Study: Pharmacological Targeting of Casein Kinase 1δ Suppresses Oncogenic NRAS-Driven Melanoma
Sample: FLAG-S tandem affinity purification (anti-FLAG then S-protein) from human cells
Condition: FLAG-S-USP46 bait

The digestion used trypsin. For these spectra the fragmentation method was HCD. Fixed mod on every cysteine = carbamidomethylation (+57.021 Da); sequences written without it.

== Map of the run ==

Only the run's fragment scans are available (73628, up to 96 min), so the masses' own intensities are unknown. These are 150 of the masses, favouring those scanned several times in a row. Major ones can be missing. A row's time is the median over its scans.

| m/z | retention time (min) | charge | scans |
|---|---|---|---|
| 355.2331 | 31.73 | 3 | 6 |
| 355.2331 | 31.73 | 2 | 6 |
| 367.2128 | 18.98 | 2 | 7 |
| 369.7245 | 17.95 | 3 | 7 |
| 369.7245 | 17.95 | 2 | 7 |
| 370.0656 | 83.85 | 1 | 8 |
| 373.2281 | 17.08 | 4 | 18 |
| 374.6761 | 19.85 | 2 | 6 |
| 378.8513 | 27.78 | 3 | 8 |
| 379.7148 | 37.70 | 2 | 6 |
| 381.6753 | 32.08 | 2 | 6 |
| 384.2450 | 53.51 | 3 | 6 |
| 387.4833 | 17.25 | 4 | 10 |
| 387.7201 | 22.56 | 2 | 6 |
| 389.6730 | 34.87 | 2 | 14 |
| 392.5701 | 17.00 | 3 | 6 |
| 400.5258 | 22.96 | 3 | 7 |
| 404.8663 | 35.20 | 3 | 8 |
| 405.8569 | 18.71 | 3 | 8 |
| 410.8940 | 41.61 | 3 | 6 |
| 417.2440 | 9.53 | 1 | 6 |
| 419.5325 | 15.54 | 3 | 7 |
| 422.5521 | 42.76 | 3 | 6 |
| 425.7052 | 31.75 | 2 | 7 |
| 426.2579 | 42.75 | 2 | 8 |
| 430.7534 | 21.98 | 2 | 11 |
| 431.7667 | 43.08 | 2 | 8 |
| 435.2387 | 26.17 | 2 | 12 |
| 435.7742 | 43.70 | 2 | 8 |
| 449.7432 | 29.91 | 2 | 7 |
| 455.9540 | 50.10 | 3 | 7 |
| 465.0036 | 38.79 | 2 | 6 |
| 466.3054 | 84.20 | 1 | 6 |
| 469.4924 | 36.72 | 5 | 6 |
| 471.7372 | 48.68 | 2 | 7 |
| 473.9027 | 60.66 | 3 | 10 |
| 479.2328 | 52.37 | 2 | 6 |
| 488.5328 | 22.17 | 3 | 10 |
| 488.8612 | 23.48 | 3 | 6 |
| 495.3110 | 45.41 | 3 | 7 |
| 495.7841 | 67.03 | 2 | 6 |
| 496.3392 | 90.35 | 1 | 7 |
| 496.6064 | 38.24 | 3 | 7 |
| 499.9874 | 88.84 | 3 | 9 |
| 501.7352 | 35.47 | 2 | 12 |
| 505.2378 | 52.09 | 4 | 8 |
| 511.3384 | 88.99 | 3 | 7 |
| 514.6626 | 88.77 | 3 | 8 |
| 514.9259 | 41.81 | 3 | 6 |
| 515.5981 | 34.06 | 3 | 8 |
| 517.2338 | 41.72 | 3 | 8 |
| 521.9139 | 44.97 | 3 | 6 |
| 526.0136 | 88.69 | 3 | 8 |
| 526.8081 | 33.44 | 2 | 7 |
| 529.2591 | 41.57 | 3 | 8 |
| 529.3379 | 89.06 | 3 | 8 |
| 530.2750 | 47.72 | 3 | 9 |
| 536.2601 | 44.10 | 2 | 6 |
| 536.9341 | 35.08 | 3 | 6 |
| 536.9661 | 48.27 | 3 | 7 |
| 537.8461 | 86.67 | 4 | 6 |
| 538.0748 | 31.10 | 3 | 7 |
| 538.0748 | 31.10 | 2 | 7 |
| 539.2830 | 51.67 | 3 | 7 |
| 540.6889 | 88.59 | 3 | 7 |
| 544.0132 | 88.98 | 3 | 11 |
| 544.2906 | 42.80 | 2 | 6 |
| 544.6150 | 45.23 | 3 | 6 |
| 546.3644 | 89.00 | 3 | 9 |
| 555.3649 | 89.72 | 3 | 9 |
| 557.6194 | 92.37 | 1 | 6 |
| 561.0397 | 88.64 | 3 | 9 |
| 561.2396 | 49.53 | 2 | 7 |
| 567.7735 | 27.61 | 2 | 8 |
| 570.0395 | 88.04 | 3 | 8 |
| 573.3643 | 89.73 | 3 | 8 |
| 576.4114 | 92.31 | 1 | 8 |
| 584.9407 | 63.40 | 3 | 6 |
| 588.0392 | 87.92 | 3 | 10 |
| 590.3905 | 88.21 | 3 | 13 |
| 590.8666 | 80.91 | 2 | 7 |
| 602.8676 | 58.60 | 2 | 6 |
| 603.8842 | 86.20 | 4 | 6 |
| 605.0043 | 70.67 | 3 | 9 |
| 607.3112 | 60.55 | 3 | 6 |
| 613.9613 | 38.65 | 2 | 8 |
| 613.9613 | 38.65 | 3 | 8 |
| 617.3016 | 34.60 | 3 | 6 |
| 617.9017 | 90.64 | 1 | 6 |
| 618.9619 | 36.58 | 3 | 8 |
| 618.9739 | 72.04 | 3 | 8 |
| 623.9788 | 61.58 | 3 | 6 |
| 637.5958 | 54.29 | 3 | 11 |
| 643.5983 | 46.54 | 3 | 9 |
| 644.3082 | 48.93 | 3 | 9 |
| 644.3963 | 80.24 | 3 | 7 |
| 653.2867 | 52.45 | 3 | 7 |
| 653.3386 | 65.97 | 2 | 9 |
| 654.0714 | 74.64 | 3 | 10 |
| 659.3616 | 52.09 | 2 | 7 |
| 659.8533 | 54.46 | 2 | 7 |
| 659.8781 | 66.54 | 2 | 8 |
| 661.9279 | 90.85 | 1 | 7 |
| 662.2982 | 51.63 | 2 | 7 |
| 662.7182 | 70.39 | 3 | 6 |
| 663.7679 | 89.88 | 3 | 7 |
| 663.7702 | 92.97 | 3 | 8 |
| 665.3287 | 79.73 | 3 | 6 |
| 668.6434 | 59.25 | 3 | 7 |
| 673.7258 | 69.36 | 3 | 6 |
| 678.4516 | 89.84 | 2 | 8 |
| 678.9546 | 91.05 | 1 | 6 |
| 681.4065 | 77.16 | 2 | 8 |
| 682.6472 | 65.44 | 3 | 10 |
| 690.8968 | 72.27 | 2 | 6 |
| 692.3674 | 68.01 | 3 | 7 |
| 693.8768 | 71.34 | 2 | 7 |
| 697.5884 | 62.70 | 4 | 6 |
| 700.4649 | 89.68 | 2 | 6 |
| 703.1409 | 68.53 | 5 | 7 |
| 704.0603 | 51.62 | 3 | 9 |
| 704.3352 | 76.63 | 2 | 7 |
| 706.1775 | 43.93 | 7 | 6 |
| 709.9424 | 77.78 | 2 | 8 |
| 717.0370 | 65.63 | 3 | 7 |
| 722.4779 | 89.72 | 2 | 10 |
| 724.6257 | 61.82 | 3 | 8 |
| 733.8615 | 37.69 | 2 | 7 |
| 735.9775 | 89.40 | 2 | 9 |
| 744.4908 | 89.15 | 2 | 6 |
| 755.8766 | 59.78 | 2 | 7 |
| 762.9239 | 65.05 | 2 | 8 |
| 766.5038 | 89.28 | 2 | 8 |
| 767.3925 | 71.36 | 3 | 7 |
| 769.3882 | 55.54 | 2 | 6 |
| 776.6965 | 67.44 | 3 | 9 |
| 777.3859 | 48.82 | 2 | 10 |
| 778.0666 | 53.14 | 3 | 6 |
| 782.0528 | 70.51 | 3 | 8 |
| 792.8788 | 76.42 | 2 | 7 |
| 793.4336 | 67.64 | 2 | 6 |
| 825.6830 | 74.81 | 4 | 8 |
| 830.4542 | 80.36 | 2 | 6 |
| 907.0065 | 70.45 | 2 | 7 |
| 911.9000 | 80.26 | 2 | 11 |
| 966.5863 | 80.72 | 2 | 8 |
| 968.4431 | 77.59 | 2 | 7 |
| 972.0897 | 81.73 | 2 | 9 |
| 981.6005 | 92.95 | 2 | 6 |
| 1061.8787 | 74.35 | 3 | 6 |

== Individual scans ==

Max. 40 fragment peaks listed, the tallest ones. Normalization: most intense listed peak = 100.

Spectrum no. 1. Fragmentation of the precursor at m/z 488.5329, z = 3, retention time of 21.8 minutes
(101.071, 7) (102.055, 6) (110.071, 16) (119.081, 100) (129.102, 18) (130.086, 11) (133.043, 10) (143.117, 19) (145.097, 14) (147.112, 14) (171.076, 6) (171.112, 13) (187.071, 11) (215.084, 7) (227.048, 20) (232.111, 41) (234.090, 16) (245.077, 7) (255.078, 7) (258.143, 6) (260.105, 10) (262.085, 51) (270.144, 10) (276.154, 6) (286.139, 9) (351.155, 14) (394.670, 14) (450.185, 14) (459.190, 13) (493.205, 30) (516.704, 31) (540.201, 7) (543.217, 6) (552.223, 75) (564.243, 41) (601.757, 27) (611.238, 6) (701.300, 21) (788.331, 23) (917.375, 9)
Identified fragments: imm(E) (102.055); imm(H) (110.071); y1-H2O (129.102); y1-NH3 (130.086); imm(C(cam)) (133.043); int(VA-CO) (143.117); y1 (147.112); int(VA) (171.112); int(AD) (187.071); int(CV-CO) (232.111); a2 (234.090); int(DE) (245.077); y2-H2O (258.143); int(CV) (260.105); b2 (262.085); y2 (276.154); int(VAD) (286.139); y6++ (351.155); y7++ (394.670); y8-H2O++ (450.185); y8++ (459.190); y4 (493.205); y9++ (516.704); y10-H2O++ (543.217); y10++ (552.223); y5 (564.243); y11++ (601.757); y6 (701.300); y7 (788.331); y8 (917.375)
Assignment: TCVADESHAGCEK (0.99)

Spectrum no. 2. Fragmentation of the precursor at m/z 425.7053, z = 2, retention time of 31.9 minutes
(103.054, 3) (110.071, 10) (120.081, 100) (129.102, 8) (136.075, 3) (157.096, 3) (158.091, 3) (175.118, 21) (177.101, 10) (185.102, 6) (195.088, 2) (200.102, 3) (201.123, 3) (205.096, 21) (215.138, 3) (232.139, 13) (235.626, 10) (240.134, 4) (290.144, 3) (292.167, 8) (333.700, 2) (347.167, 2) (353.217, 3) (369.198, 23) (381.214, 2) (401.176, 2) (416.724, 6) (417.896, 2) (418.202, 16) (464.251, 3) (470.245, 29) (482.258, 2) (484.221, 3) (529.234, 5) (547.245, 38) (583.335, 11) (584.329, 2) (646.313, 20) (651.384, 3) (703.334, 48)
Identified fragments: imm(F) (120.081); int(GV-CO) (129.102); int(GV) (157.096); y1-NH3 (158.091); y1 (175.118); a2 (177.101); b2 (205.096); y2 (290.144); y3-NH3 (401.176); y3 (418.202); y4-H2O (529.234); y4 (547.245); y5 (646.313); y6 (703.334)
Assignment: FGVEQDR (0.99)

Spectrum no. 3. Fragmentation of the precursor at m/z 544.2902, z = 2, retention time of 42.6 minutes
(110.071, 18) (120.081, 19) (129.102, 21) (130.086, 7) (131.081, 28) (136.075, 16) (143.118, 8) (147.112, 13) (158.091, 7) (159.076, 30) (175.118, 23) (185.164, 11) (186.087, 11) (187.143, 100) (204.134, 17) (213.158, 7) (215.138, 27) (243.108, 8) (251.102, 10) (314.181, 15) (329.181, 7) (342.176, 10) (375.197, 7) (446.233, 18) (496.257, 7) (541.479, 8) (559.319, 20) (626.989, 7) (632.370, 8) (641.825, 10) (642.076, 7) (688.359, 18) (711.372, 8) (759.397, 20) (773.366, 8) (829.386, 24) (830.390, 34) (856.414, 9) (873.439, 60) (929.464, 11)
Identified fragments: y1-NH3 (158.091); y1 (175.118); int(NA) (186.087); a2 (187.143); b2 (215.138); b3 (329.181); y3 (375.197); y4 (446.233); y5 (559.319); y6 (688.359); y7 (759.397); y8-NH3 (856.414); y8 (873.439)
Assignment: TLNAELAAER (0.99)

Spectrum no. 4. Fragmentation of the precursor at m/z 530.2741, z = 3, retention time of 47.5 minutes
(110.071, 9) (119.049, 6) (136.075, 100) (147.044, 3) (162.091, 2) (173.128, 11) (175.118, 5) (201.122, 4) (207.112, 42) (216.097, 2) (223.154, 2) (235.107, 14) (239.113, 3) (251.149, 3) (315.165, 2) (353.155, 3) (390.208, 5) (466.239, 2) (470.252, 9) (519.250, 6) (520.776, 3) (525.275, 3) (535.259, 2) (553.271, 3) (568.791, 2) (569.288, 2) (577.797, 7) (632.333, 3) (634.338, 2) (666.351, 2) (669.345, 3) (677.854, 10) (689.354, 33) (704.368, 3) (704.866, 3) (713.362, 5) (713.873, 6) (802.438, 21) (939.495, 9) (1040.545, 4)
Identified fragments: imm(H) (110.071); imm(Y) (136.075); int(SI-CO) (173.128); y1 (175.118); int(SI) (201.122); a2 (207.112); int(NT) (216.097); int(HL-CO) (223.154); b2 (235.107); int(TH) (239.113); int(HL) (251.149); int(SIN) (315.165); int(NTH) (353.155); y3 (390.208); int(INTH) (466.239); y8++ (470.252); y4 (519.250); y9++ (520.776); y10-H2O++ (568.791); y10-NH3++ (569.288); y10++ (577.797); y5 (632.333); y11++ (634.338); y12-NH3++ (669.345); y12++ (677.854); y6 (689.354); y13-H2O++ (704.368); y13-NH3++ (704.866); y7 (802.438); y8 (939.495); y9 (1040.545)
Assignment: YASINTHLGIEQSR (0.99)

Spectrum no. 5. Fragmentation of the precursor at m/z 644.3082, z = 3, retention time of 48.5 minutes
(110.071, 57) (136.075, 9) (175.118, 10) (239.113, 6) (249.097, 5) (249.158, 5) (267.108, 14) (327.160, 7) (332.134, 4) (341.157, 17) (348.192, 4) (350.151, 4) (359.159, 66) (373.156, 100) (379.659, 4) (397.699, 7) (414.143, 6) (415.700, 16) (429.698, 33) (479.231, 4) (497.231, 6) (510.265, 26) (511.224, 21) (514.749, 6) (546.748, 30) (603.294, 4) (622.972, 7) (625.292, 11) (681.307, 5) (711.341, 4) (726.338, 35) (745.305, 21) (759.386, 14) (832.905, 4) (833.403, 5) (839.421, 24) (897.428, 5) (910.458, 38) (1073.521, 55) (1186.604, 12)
Identified fragments: imm(H) (110.071); imm(Y) (136.075); y1 (175.118); a2 (239.113); b2-H2O (249.097); b2 (267.108); int(IYA) (348.192); b6++ (373.156); b3 (414.143); b7++ (429.698); y4 (510.265); b8++ (511.224); b9++ (546.748); b10++ (603.294); p-CH4SO+++ (622.972); y5 (625.292); b6-CH4SO (681.307); y6 (726.338); b6 (745.305); y13++ (759.386); y14++ (832.905); y14++ isotope (833.403); y7 (839.421); y15++ (897.428); y8 (910.458); y9 (1073.521); y10 (1186.604)
Assignment: HEM[Oxidation]PPHIYAITDTAYR (0.99)

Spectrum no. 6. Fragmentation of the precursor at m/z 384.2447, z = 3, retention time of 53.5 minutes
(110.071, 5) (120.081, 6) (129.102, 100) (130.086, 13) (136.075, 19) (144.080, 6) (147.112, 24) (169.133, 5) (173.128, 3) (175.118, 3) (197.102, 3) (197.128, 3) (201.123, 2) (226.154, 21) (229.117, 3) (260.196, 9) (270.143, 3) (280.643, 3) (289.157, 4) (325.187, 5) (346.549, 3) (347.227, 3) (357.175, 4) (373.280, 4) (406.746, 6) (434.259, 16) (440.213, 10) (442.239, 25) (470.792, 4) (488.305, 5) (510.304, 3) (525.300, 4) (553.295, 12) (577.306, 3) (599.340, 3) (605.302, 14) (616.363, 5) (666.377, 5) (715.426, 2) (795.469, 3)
Identified fragments: y1-H2O (129.102); y1-NH3 (130.086); y1 (147.112); y2 (260.196); int(PVQ) (325.187); y9+++ (346.549); int(QDL) (357.175); y3 (373.280); y7++ (406.746); int(PVQD) (440.213); y8++ (470.792); y4 (488.305); int(PVQDL) (553.295); y5-NH3 (599.340); y5 (616.363); int(PVQDLI) (666.377); y6 (715.426)
Assignment: LPKPVQDLIK (0.99)

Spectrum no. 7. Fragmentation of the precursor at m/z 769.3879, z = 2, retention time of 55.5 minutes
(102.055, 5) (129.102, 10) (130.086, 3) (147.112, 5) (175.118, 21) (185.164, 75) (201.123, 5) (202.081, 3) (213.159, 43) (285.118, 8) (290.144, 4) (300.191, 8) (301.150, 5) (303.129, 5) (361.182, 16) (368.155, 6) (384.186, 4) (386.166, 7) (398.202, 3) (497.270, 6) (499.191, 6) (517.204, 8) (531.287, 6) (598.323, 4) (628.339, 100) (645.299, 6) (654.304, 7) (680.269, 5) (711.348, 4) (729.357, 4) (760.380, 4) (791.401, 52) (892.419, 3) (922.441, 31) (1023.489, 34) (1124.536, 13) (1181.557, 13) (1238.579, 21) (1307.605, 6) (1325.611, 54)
Identified fragments: y1 (175.118); a2 (185.164); int(LS) (201.123); int(SGG) (202.081); b2 (213.159); y2 (290.144); b3 (300.191); int(SGGT) (303.129); y3 (361.182); b6-H2O (497.270); y5 (531.287); b7-H2O (598.323); y6 (628.339); y13-H2O++ (654.304); b8-H2O (729.357); p-H2O++ (760.380); y7 (791.401); b9-H2O (892.419); y8 (922.441); y9 (1023.489); y10 (1124.536); y11 (1181.557); y12 (1238.579); y13-H2O (1307.605); y13 (1325.611)
Assignment: VLSGGTTMYPGIADR (0.99)

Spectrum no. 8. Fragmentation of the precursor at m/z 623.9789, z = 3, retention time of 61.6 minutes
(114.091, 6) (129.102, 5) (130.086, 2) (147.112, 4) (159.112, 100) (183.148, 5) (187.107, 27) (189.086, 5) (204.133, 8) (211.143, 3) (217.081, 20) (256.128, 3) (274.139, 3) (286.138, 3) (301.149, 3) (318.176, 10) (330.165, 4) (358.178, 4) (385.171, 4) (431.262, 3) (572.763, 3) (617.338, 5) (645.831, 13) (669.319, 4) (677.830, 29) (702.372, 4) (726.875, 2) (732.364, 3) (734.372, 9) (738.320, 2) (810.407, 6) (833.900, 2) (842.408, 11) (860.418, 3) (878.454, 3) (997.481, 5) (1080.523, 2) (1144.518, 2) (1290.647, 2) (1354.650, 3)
Identified fragments: y1-H2O (129.102); y1-NH3 (130.086); y1 (147.112); a2 (159.112); int(LP-CO) (183.148); b2 (187.107); int(SE-CO) (189.086); y2 (204.133); int(LP) (211.143); int(SE) (217.081); b3-H2O (256.128); b3 (274.139); y3-NH3 (301.149); y3 (318.176); int(SEL) (330.165); int(PIM[Oxidation]) (358.178); b4-H2O (385.171); y4 (431.262); y9++ (572.763); y5 (617.338); y11-CH4SO++ (645.831); y11-NH3++ (669.319); y11++ (677.830); y12-CH4SO++ (702.372); y6 (732.364); y12++ (734.372); int(PIM[Oxidation]HQD) (738.320); y14-CH4SO++ (810.407); b14++ (833.900); y14++ (842.408); y7 (860.418); y8 (997.481); y9-CH4SO (1080.523); y9 (1144.518); y11-CH4SO (1290.647); y11 (1354.650)
Assignment: SVSELPIM[Oxidation]HQDWLNGK (0.99)

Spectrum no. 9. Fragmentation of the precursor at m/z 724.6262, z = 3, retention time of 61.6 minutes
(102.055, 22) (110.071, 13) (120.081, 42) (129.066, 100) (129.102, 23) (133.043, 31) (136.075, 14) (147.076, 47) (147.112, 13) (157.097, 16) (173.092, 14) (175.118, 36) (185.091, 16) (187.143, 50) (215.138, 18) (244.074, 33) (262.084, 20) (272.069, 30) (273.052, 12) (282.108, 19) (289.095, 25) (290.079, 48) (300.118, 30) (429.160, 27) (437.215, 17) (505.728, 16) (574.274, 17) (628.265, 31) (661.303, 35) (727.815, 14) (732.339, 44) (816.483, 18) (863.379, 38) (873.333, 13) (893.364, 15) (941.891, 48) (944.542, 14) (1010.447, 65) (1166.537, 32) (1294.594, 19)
Identified fragments: a1 (102.055); imm(H) (110.071); imm(F) (120.081); int(GA) (129.066); int(GV-CO) (129.102); imm(C(cam)) (133.043); int(GV) (157.097); y1 (175.118); int(PS) (185.091); a2 (262.084); b2-H2O (272.069); int(PSD-H2O) (282.108); int(CGA) (289.095); b2 (290.079); int(PSD) (300.118); int(PSDE) (429.160); y3 (437.215); y8++ (505.728); y4 (574.274); y17+++ (628.265); y5 (661.303); y13++ (727.815); y6 (732.339); y7 (863.379); y16++ (893.364); y17++ (941.891); y8 (1010.447); y10 (1166.537); y12 (1294.594)
Assignment: ECPSDECGAGVFMASHFDR (0.99)

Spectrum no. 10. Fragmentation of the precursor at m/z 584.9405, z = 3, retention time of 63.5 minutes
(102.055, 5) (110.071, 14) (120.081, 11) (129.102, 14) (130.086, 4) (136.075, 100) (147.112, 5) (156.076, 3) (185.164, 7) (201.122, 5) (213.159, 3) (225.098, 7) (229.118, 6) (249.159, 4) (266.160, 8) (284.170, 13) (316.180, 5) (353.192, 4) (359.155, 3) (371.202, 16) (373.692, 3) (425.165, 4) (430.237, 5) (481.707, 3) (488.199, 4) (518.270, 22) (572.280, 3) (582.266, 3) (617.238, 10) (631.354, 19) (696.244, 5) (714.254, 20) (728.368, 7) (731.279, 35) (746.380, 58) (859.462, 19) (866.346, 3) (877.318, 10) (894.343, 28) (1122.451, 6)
Identified fragments: imm(E) (102.055); imm(H) (110.071); imm(F) (120.081); y1-H2O (129.102); y1-NH3 (130.086); imm(Y) (136.075); y1 (147.112); int(LD-CO) (201.122); int(SH) (225.098); int(LD) (229.118); y2-H2O (266.160); y2 (284.170); y5++ (316.180); y3-H2O (353.192); b3 (359.155); y3 (371.202); y6++ (373.692); y7++ (430.237); b4 (488.199); y4 (518.270); b5 (617.238); y5 (631.354); b6-NH3 (714.254); y6-H2O (728.368); b6 (731.279); y6 (746.380); y7 (859.462); a7 (866.346); b7-NH3 (877.318); b7 (894.343); b9 (1122.451)
Assignment: KDDEENYLDLFSHK (0.99)

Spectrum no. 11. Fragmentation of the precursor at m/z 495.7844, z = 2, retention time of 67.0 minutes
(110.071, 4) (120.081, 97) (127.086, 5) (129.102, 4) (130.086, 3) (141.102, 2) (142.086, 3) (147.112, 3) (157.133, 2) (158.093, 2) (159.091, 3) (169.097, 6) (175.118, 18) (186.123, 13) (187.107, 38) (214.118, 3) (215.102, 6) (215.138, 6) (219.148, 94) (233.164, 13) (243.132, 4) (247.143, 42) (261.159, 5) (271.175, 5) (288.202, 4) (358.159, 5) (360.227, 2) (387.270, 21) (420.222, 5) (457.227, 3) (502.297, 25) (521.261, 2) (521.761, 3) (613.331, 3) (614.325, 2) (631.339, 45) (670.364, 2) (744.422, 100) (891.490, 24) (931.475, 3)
Identified fragments: imm(F) (120.081); y1-NH3 (158.093); y1 (175.118); int(N[Deamidated]V-CO) (187.107); int(N[Deamidated]V) (215.102); int(LE-CO) (215.138); a2 (219.148); int(FL-CO) (233.164); int(LE) (243.132); b2 (247.143); int(FL) (261.159); y2-NH3 (271.175); y2 (288.202); int(LEN[Deamidated]) (358.159); b3 (360.227); y3 (387.270); int(LEN[Deamidated]V) (457.227); y4 (502.297); y5-H2O (613.331); y5 (631.339); y6 (744.422); y7 (891.490)
Assignment: VFLEN[Deamidated]VIR (0.99)

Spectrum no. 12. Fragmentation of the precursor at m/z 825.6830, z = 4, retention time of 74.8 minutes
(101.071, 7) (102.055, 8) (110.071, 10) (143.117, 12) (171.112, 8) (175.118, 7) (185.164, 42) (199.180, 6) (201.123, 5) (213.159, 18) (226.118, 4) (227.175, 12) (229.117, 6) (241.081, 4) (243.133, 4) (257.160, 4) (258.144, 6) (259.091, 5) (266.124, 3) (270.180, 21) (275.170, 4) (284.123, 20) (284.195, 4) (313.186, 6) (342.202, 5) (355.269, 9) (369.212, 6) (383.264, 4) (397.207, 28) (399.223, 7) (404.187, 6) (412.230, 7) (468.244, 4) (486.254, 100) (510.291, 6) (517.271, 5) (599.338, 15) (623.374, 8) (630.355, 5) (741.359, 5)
Identified fragments: imm(Q) (101.071); imm(E) (102.055); imm(H) (110.071); a2 (185.164); b2 (213.159); y2-H2O (257.160); y2-NH3 (258.144); b3 (270.180); y2 (275.170); int(GIL) (284.195); int(ILD) (342.202); a4 (355.269); b4 (383.264); int(GILD) (399.223); y3 (412.230); y13++ (741.359)
Assignment: LVGILDILDEENRLPQPSDQHFTSAVHQK (0.60) or something else (0.40)

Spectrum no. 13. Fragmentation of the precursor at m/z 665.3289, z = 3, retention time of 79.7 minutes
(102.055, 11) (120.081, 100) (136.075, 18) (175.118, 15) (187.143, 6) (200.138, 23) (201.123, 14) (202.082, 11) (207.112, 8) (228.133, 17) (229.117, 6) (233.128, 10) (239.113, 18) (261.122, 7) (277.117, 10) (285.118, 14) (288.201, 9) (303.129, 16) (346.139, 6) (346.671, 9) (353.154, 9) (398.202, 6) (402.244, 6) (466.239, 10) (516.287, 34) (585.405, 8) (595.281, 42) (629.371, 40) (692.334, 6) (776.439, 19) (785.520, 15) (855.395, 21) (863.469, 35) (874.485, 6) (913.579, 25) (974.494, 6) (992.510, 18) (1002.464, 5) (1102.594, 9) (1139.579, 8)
Identified fragments: imm(E) (102.055); imm(F) (120.081); imm(Y) (136.075); y1 (175.118); int(NL-CO) (200.138); int(NL) (228.133); int(PY-CO) (233.128); b2 (239.113); int(PY) (261.122); int(FE) (277.117); y2 (288.201); b6++ (346.671); b3 (353.154); y3 (402.244); b4 (466.239); y4 (516.287); b5 (595.281); y5 (629.371); b6 (692.334); y6 (776.439); b7 (855.395); y7 (863.469); y8-H2O (974.494); y8 (992.510); b8 (1002.464); y9 (1139.579)
Assignment: THNLEPYFESFINNLR (0.99)

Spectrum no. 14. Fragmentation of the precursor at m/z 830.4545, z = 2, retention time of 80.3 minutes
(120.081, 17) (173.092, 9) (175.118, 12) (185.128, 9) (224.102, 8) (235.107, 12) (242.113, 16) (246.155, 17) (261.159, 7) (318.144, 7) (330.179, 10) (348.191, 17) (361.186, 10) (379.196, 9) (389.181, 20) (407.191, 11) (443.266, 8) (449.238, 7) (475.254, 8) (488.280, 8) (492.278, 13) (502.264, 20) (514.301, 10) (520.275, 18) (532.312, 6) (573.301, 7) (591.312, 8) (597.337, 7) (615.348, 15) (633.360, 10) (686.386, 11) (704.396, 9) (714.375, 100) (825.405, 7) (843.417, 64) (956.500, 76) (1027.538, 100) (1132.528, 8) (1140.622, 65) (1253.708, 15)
Identified fragments: imm(F) (120.081); b2 (173.092); y1 (175.118); int(LA) (185.128); int(SF) (235.107); b3-H2O (242.113); y2 (246.155); int(FL) (261.159); int(SFL-H2O) (330.179); int(SFL) (348.191); a4 (379.196); b4-H2O (389.181); b4 (407.191); int(TSFL) (449.238); y4 (488.280); a5 (492.278); b5-H2O (502.264); b5 (520.275); b6-H2O (615.348); b6 (633.360); b7-H2O (686.386); b7 (704.396); y6 (714.375); y7-H2O (825.405); y7 (843.417); y8 (956.500); y9 (1027.538); y10 (1140.622); y11 (1253.708)
Assignment: ATSFLLALEPELEAR (0.99)

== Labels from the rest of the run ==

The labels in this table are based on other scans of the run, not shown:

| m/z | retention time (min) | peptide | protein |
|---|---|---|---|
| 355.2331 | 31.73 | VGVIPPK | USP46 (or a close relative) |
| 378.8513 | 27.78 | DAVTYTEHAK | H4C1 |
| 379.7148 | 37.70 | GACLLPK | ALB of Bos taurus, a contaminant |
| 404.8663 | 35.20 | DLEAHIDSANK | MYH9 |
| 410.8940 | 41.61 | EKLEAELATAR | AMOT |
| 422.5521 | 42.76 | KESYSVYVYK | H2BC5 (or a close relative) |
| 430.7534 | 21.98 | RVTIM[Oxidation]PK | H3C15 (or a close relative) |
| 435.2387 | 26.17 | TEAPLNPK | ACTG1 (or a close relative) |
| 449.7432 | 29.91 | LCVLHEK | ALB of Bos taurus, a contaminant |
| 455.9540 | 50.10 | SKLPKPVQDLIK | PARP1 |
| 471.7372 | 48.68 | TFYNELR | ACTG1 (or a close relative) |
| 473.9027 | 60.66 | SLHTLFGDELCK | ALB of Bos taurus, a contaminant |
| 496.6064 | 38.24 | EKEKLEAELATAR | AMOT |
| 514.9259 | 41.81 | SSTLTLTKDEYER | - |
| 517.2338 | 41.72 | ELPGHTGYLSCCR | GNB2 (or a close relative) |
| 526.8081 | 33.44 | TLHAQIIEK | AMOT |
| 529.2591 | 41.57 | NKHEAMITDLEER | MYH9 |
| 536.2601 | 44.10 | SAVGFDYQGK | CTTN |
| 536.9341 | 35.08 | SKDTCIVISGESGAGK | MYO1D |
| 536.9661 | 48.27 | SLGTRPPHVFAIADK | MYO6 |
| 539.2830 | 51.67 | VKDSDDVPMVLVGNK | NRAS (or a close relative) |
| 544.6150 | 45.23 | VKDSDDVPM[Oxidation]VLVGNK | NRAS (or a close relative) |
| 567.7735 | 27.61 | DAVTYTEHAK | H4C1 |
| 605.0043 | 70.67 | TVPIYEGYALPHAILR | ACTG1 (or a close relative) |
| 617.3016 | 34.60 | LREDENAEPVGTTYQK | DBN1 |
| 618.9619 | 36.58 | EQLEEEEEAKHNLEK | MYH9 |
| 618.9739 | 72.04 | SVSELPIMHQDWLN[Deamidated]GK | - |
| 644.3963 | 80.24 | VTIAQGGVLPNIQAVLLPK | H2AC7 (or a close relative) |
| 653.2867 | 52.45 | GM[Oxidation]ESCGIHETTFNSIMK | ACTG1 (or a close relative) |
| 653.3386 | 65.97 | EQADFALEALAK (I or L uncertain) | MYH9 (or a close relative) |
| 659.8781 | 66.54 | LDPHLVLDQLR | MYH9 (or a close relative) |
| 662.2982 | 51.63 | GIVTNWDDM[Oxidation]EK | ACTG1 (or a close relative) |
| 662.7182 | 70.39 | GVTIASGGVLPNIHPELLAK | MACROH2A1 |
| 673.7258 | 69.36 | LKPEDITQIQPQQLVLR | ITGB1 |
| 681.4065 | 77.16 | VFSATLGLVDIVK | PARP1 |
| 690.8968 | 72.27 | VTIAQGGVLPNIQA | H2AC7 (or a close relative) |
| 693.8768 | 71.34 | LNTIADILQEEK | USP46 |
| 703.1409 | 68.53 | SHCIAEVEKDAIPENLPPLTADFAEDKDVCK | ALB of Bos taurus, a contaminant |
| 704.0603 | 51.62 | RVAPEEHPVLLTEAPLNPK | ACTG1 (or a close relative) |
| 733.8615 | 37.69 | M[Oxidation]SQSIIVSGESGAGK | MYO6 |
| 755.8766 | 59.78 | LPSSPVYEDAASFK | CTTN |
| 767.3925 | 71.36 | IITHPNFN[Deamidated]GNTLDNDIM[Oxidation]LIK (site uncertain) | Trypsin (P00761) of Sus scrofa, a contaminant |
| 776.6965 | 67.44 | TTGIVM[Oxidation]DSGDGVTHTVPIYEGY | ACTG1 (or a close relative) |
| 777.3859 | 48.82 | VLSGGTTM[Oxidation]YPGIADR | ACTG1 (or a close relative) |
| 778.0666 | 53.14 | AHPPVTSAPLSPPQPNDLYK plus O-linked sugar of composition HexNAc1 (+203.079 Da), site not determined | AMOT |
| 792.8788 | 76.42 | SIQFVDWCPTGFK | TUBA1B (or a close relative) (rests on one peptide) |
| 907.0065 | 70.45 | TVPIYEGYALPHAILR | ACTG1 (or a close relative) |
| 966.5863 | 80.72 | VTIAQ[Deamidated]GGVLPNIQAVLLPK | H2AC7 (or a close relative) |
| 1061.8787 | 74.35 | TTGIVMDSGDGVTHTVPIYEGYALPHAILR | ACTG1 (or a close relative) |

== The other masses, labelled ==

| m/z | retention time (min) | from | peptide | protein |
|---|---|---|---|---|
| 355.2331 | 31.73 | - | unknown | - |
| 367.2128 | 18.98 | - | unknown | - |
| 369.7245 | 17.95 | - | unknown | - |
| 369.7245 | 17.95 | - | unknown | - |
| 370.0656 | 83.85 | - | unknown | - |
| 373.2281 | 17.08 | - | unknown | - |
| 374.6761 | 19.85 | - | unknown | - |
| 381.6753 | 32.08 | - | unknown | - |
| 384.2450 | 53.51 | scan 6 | LPKPVQDLIK | PARP1 |
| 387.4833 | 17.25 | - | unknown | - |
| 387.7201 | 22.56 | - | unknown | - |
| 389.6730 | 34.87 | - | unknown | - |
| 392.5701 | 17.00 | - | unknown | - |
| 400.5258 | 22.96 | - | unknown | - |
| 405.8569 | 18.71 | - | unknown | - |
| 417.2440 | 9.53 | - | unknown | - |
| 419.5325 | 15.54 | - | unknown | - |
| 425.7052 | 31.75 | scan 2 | FGVEQDR | CTTN |
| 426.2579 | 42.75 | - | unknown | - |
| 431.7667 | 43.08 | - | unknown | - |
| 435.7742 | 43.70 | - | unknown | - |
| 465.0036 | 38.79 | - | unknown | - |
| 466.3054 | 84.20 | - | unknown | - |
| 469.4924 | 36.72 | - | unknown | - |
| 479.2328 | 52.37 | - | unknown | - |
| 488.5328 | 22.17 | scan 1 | TCVADESHAGCEK | ALB of Bos taurus, a contaminant |
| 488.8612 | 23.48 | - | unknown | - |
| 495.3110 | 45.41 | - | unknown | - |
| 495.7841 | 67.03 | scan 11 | VFLEN[Deamidated]VIR | H4C1 |
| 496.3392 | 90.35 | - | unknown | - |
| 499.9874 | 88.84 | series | likely a PEG-type polymer or detergent, in a series with steps of C2H4O | - |
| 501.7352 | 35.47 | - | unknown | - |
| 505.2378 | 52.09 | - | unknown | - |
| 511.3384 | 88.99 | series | likely a PEG-type polymer or detergent, in a series with steps of C2H4O | - |
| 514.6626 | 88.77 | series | likely a PEG-type polymer or detergent, in a series with steps of C2H4O | - |
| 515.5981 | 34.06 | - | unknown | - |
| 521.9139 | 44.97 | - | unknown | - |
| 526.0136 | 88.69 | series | likely a PEG-type polymer or detergent, in a series with steps of C2H4O | - |
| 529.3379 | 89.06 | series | likely a PEG-type polymer or detergent, in a series with steps of C2H4O | - |
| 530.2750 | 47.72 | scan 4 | YASINTHLGIEQSR | CSNK1D (or a close relative) |
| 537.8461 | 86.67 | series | likely a PEG-type polymer or detergent, in a series with steps of C2H4O | - |
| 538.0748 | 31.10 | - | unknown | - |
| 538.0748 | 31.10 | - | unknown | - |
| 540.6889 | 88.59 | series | likely a PEG-type polymer or detergent, in a series with steps of C2H4O | - |
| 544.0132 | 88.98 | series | likely a PEG-type polymer or detergent, in a series with steps of C2H4O | - |
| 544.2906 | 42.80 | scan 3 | TLNAELAAER | MYH10 |
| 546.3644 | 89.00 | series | likely a PEG-type polymer or detergent, in a series with steps of C2H4O | - |
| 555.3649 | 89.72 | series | likely a PEG-type polymer or detergent, in a series with steps of C2H4O | - |
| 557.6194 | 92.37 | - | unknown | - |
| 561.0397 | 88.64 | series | likely a PEG-type polymer or detergent, in a series with steps of C2H4O | - |
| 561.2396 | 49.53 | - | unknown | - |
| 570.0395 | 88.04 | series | likely a PEG-type polymer or detergent, in a series with steps of C2H4O | - |
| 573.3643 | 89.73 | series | likely a PEG-type polymer or detergent, in a series with steps of C2H4O | - |
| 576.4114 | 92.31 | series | likely a PEG-type polymer or detergent, in a series with steps of C2H4O | - |
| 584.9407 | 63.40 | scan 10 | KDDEENYLDLFSHK | KHDRBS1 |
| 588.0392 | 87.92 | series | likely a PEG-type polymer or detergent, in a series with steps of C2H4O | - |
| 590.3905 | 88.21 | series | likely a PEG-type polymer or detergent, in a series with steps of C2H4O | - |
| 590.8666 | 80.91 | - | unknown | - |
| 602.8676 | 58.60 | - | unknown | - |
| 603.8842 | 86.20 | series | likely a PEG-type polymer or detergent, in a series with steps of C2H4O | - |
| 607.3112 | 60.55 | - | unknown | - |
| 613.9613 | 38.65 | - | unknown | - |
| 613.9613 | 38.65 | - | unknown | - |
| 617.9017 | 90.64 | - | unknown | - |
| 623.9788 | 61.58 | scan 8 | SVSELPIM[Oxidation]HQDWLNGK | - |
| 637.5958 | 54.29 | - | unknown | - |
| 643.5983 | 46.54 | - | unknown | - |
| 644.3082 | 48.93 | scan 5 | HEM[Oxidation]PPHIYAITDTAYR | MYH9 |
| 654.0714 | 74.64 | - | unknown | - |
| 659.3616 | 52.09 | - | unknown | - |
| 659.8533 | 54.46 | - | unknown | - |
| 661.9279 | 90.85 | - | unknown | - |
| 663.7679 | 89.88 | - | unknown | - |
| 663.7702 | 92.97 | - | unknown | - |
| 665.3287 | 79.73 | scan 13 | THNLEPYFESFINNLR | KRT1 (or a close relative), a contaminant |
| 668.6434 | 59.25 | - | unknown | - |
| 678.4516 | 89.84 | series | likely a PEG-type polymer or detergent, in a series with steps of C2H4O | - |
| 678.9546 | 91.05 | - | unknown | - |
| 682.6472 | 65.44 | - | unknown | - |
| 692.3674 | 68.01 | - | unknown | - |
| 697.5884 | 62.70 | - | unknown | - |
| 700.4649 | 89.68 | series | likely a PEG-type polymer or detergent, in a series with steps of C2H4O | - |
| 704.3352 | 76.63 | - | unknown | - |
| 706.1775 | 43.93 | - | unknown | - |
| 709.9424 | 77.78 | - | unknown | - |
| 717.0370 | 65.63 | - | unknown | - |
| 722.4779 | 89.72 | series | likely a PEG-type polymer or detergent, in a series with steps of C2H4O | - |
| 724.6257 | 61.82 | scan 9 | ECPSDECGAGVFMASHFDR | RPS27A |
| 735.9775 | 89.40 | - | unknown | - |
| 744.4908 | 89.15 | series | likely a PEG-type polymer or detergent, in a series with steps of C2H4O | - |
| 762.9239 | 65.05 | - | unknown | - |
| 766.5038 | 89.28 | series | likely a PEG-type polymer or detergent, in a series with steps of C2H4O | - |
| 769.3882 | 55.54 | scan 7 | VLSGGTTMYPGIADR | ACTG1 (or a close relative) |
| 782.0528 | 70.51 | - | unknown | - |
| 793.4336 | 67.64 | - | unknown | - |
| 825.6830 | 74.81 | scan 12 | LVGILDILDEENRLPQPSDQHFTSAVHQK (uncertain) | MYO6, if the peptide is right |
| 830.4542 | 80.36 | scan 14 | ATSFLLALEPELEAR | RPN1 |
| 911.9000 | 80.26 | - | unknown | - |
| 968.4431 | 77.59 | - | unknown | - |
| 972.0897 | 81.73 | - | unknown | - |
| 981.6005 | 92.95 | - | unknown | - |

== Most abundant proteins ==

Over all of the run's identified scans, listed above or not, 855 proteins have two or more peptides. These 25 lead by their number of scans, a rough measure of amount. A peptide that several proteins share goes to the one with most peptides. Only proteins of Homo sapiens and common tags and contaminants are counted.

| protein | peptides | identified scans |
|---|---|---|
| Actin, cytoplasmic 2 (ACTG1, P63261) | 155 | 1061 |
| Myosin-9 (MYH9, P35579) | 234 | 870 |
| Albumin (ALB, P02769, Bos taurus), a common contaminant | 154 | 702 |
| Myosin-10 (MYH10, P35580) | 131 | 396 |
| Unconventional myosin-VI (MYO6, Q9UM54) | 108 | 301 |
| Ubiquitin carboxyl-terminal hydrolase 46 (USP46, P62068) | 84 | 293 |
| Poly [ADP-ribose] polymerase 1 (PARP1, P09874) | 87 | 276 |
| Alpha-actinin-4 (ACTN4, O43707) | 91 | 233 |
| Angiomotin (AMOT, Q4VCS5) | 76 | 201 |
| Histone H4 (H4C1, P62805) | 27 | 189 |
| Unconventional myosin-Id (MYO1D, O94832) | 82 | 188 |
| GTPase NRas (NRAS, P01111) | 42 | 181 |
| Histone H2A type 1-D (H2AC7, P20671) (or a close relative) | 36 | 164 |
| Unconventional myosin-Ib (MYO1B, O43795) | 72 | 161 |
| Histone H2B type 1-J (H2BC11, P06899) (or a close relative) | 20 | 155 |
| Sodium/potassium-transporting ATPase subunit alpha-1 (ATP1A1, P05023) | 59 | 154 |
| Drebrin (DBN1, Q16643) | 50 | 143 |
| Unconventional myosin-Ic (MYO1C, O00159) | 54 | 116 |
| ATP-dependent RNA helicase DDX3X (DDX3X, O00571) | 51 | 114 |
| Spectrin alpha chain, non-erythrocytic 1 (SPTAN1, Q13813) | 69 | 109 |
| Aurora kinase A (AURKA, O14965) | 37 | 105 |
| Unconventional myosin-XVIIIa (MYO18A, Q92614) | 63 | 104 |
| Src substrate cortactin (CTTN, Q14247) | 32 | 104 |
| Casein kinase I isoform delta (CSNK1D, P48730) | 38 | 102 |
| Heterogeneous nuclear ribonucleoprotein F (HNRNPF, P52597) | 34 | 97 |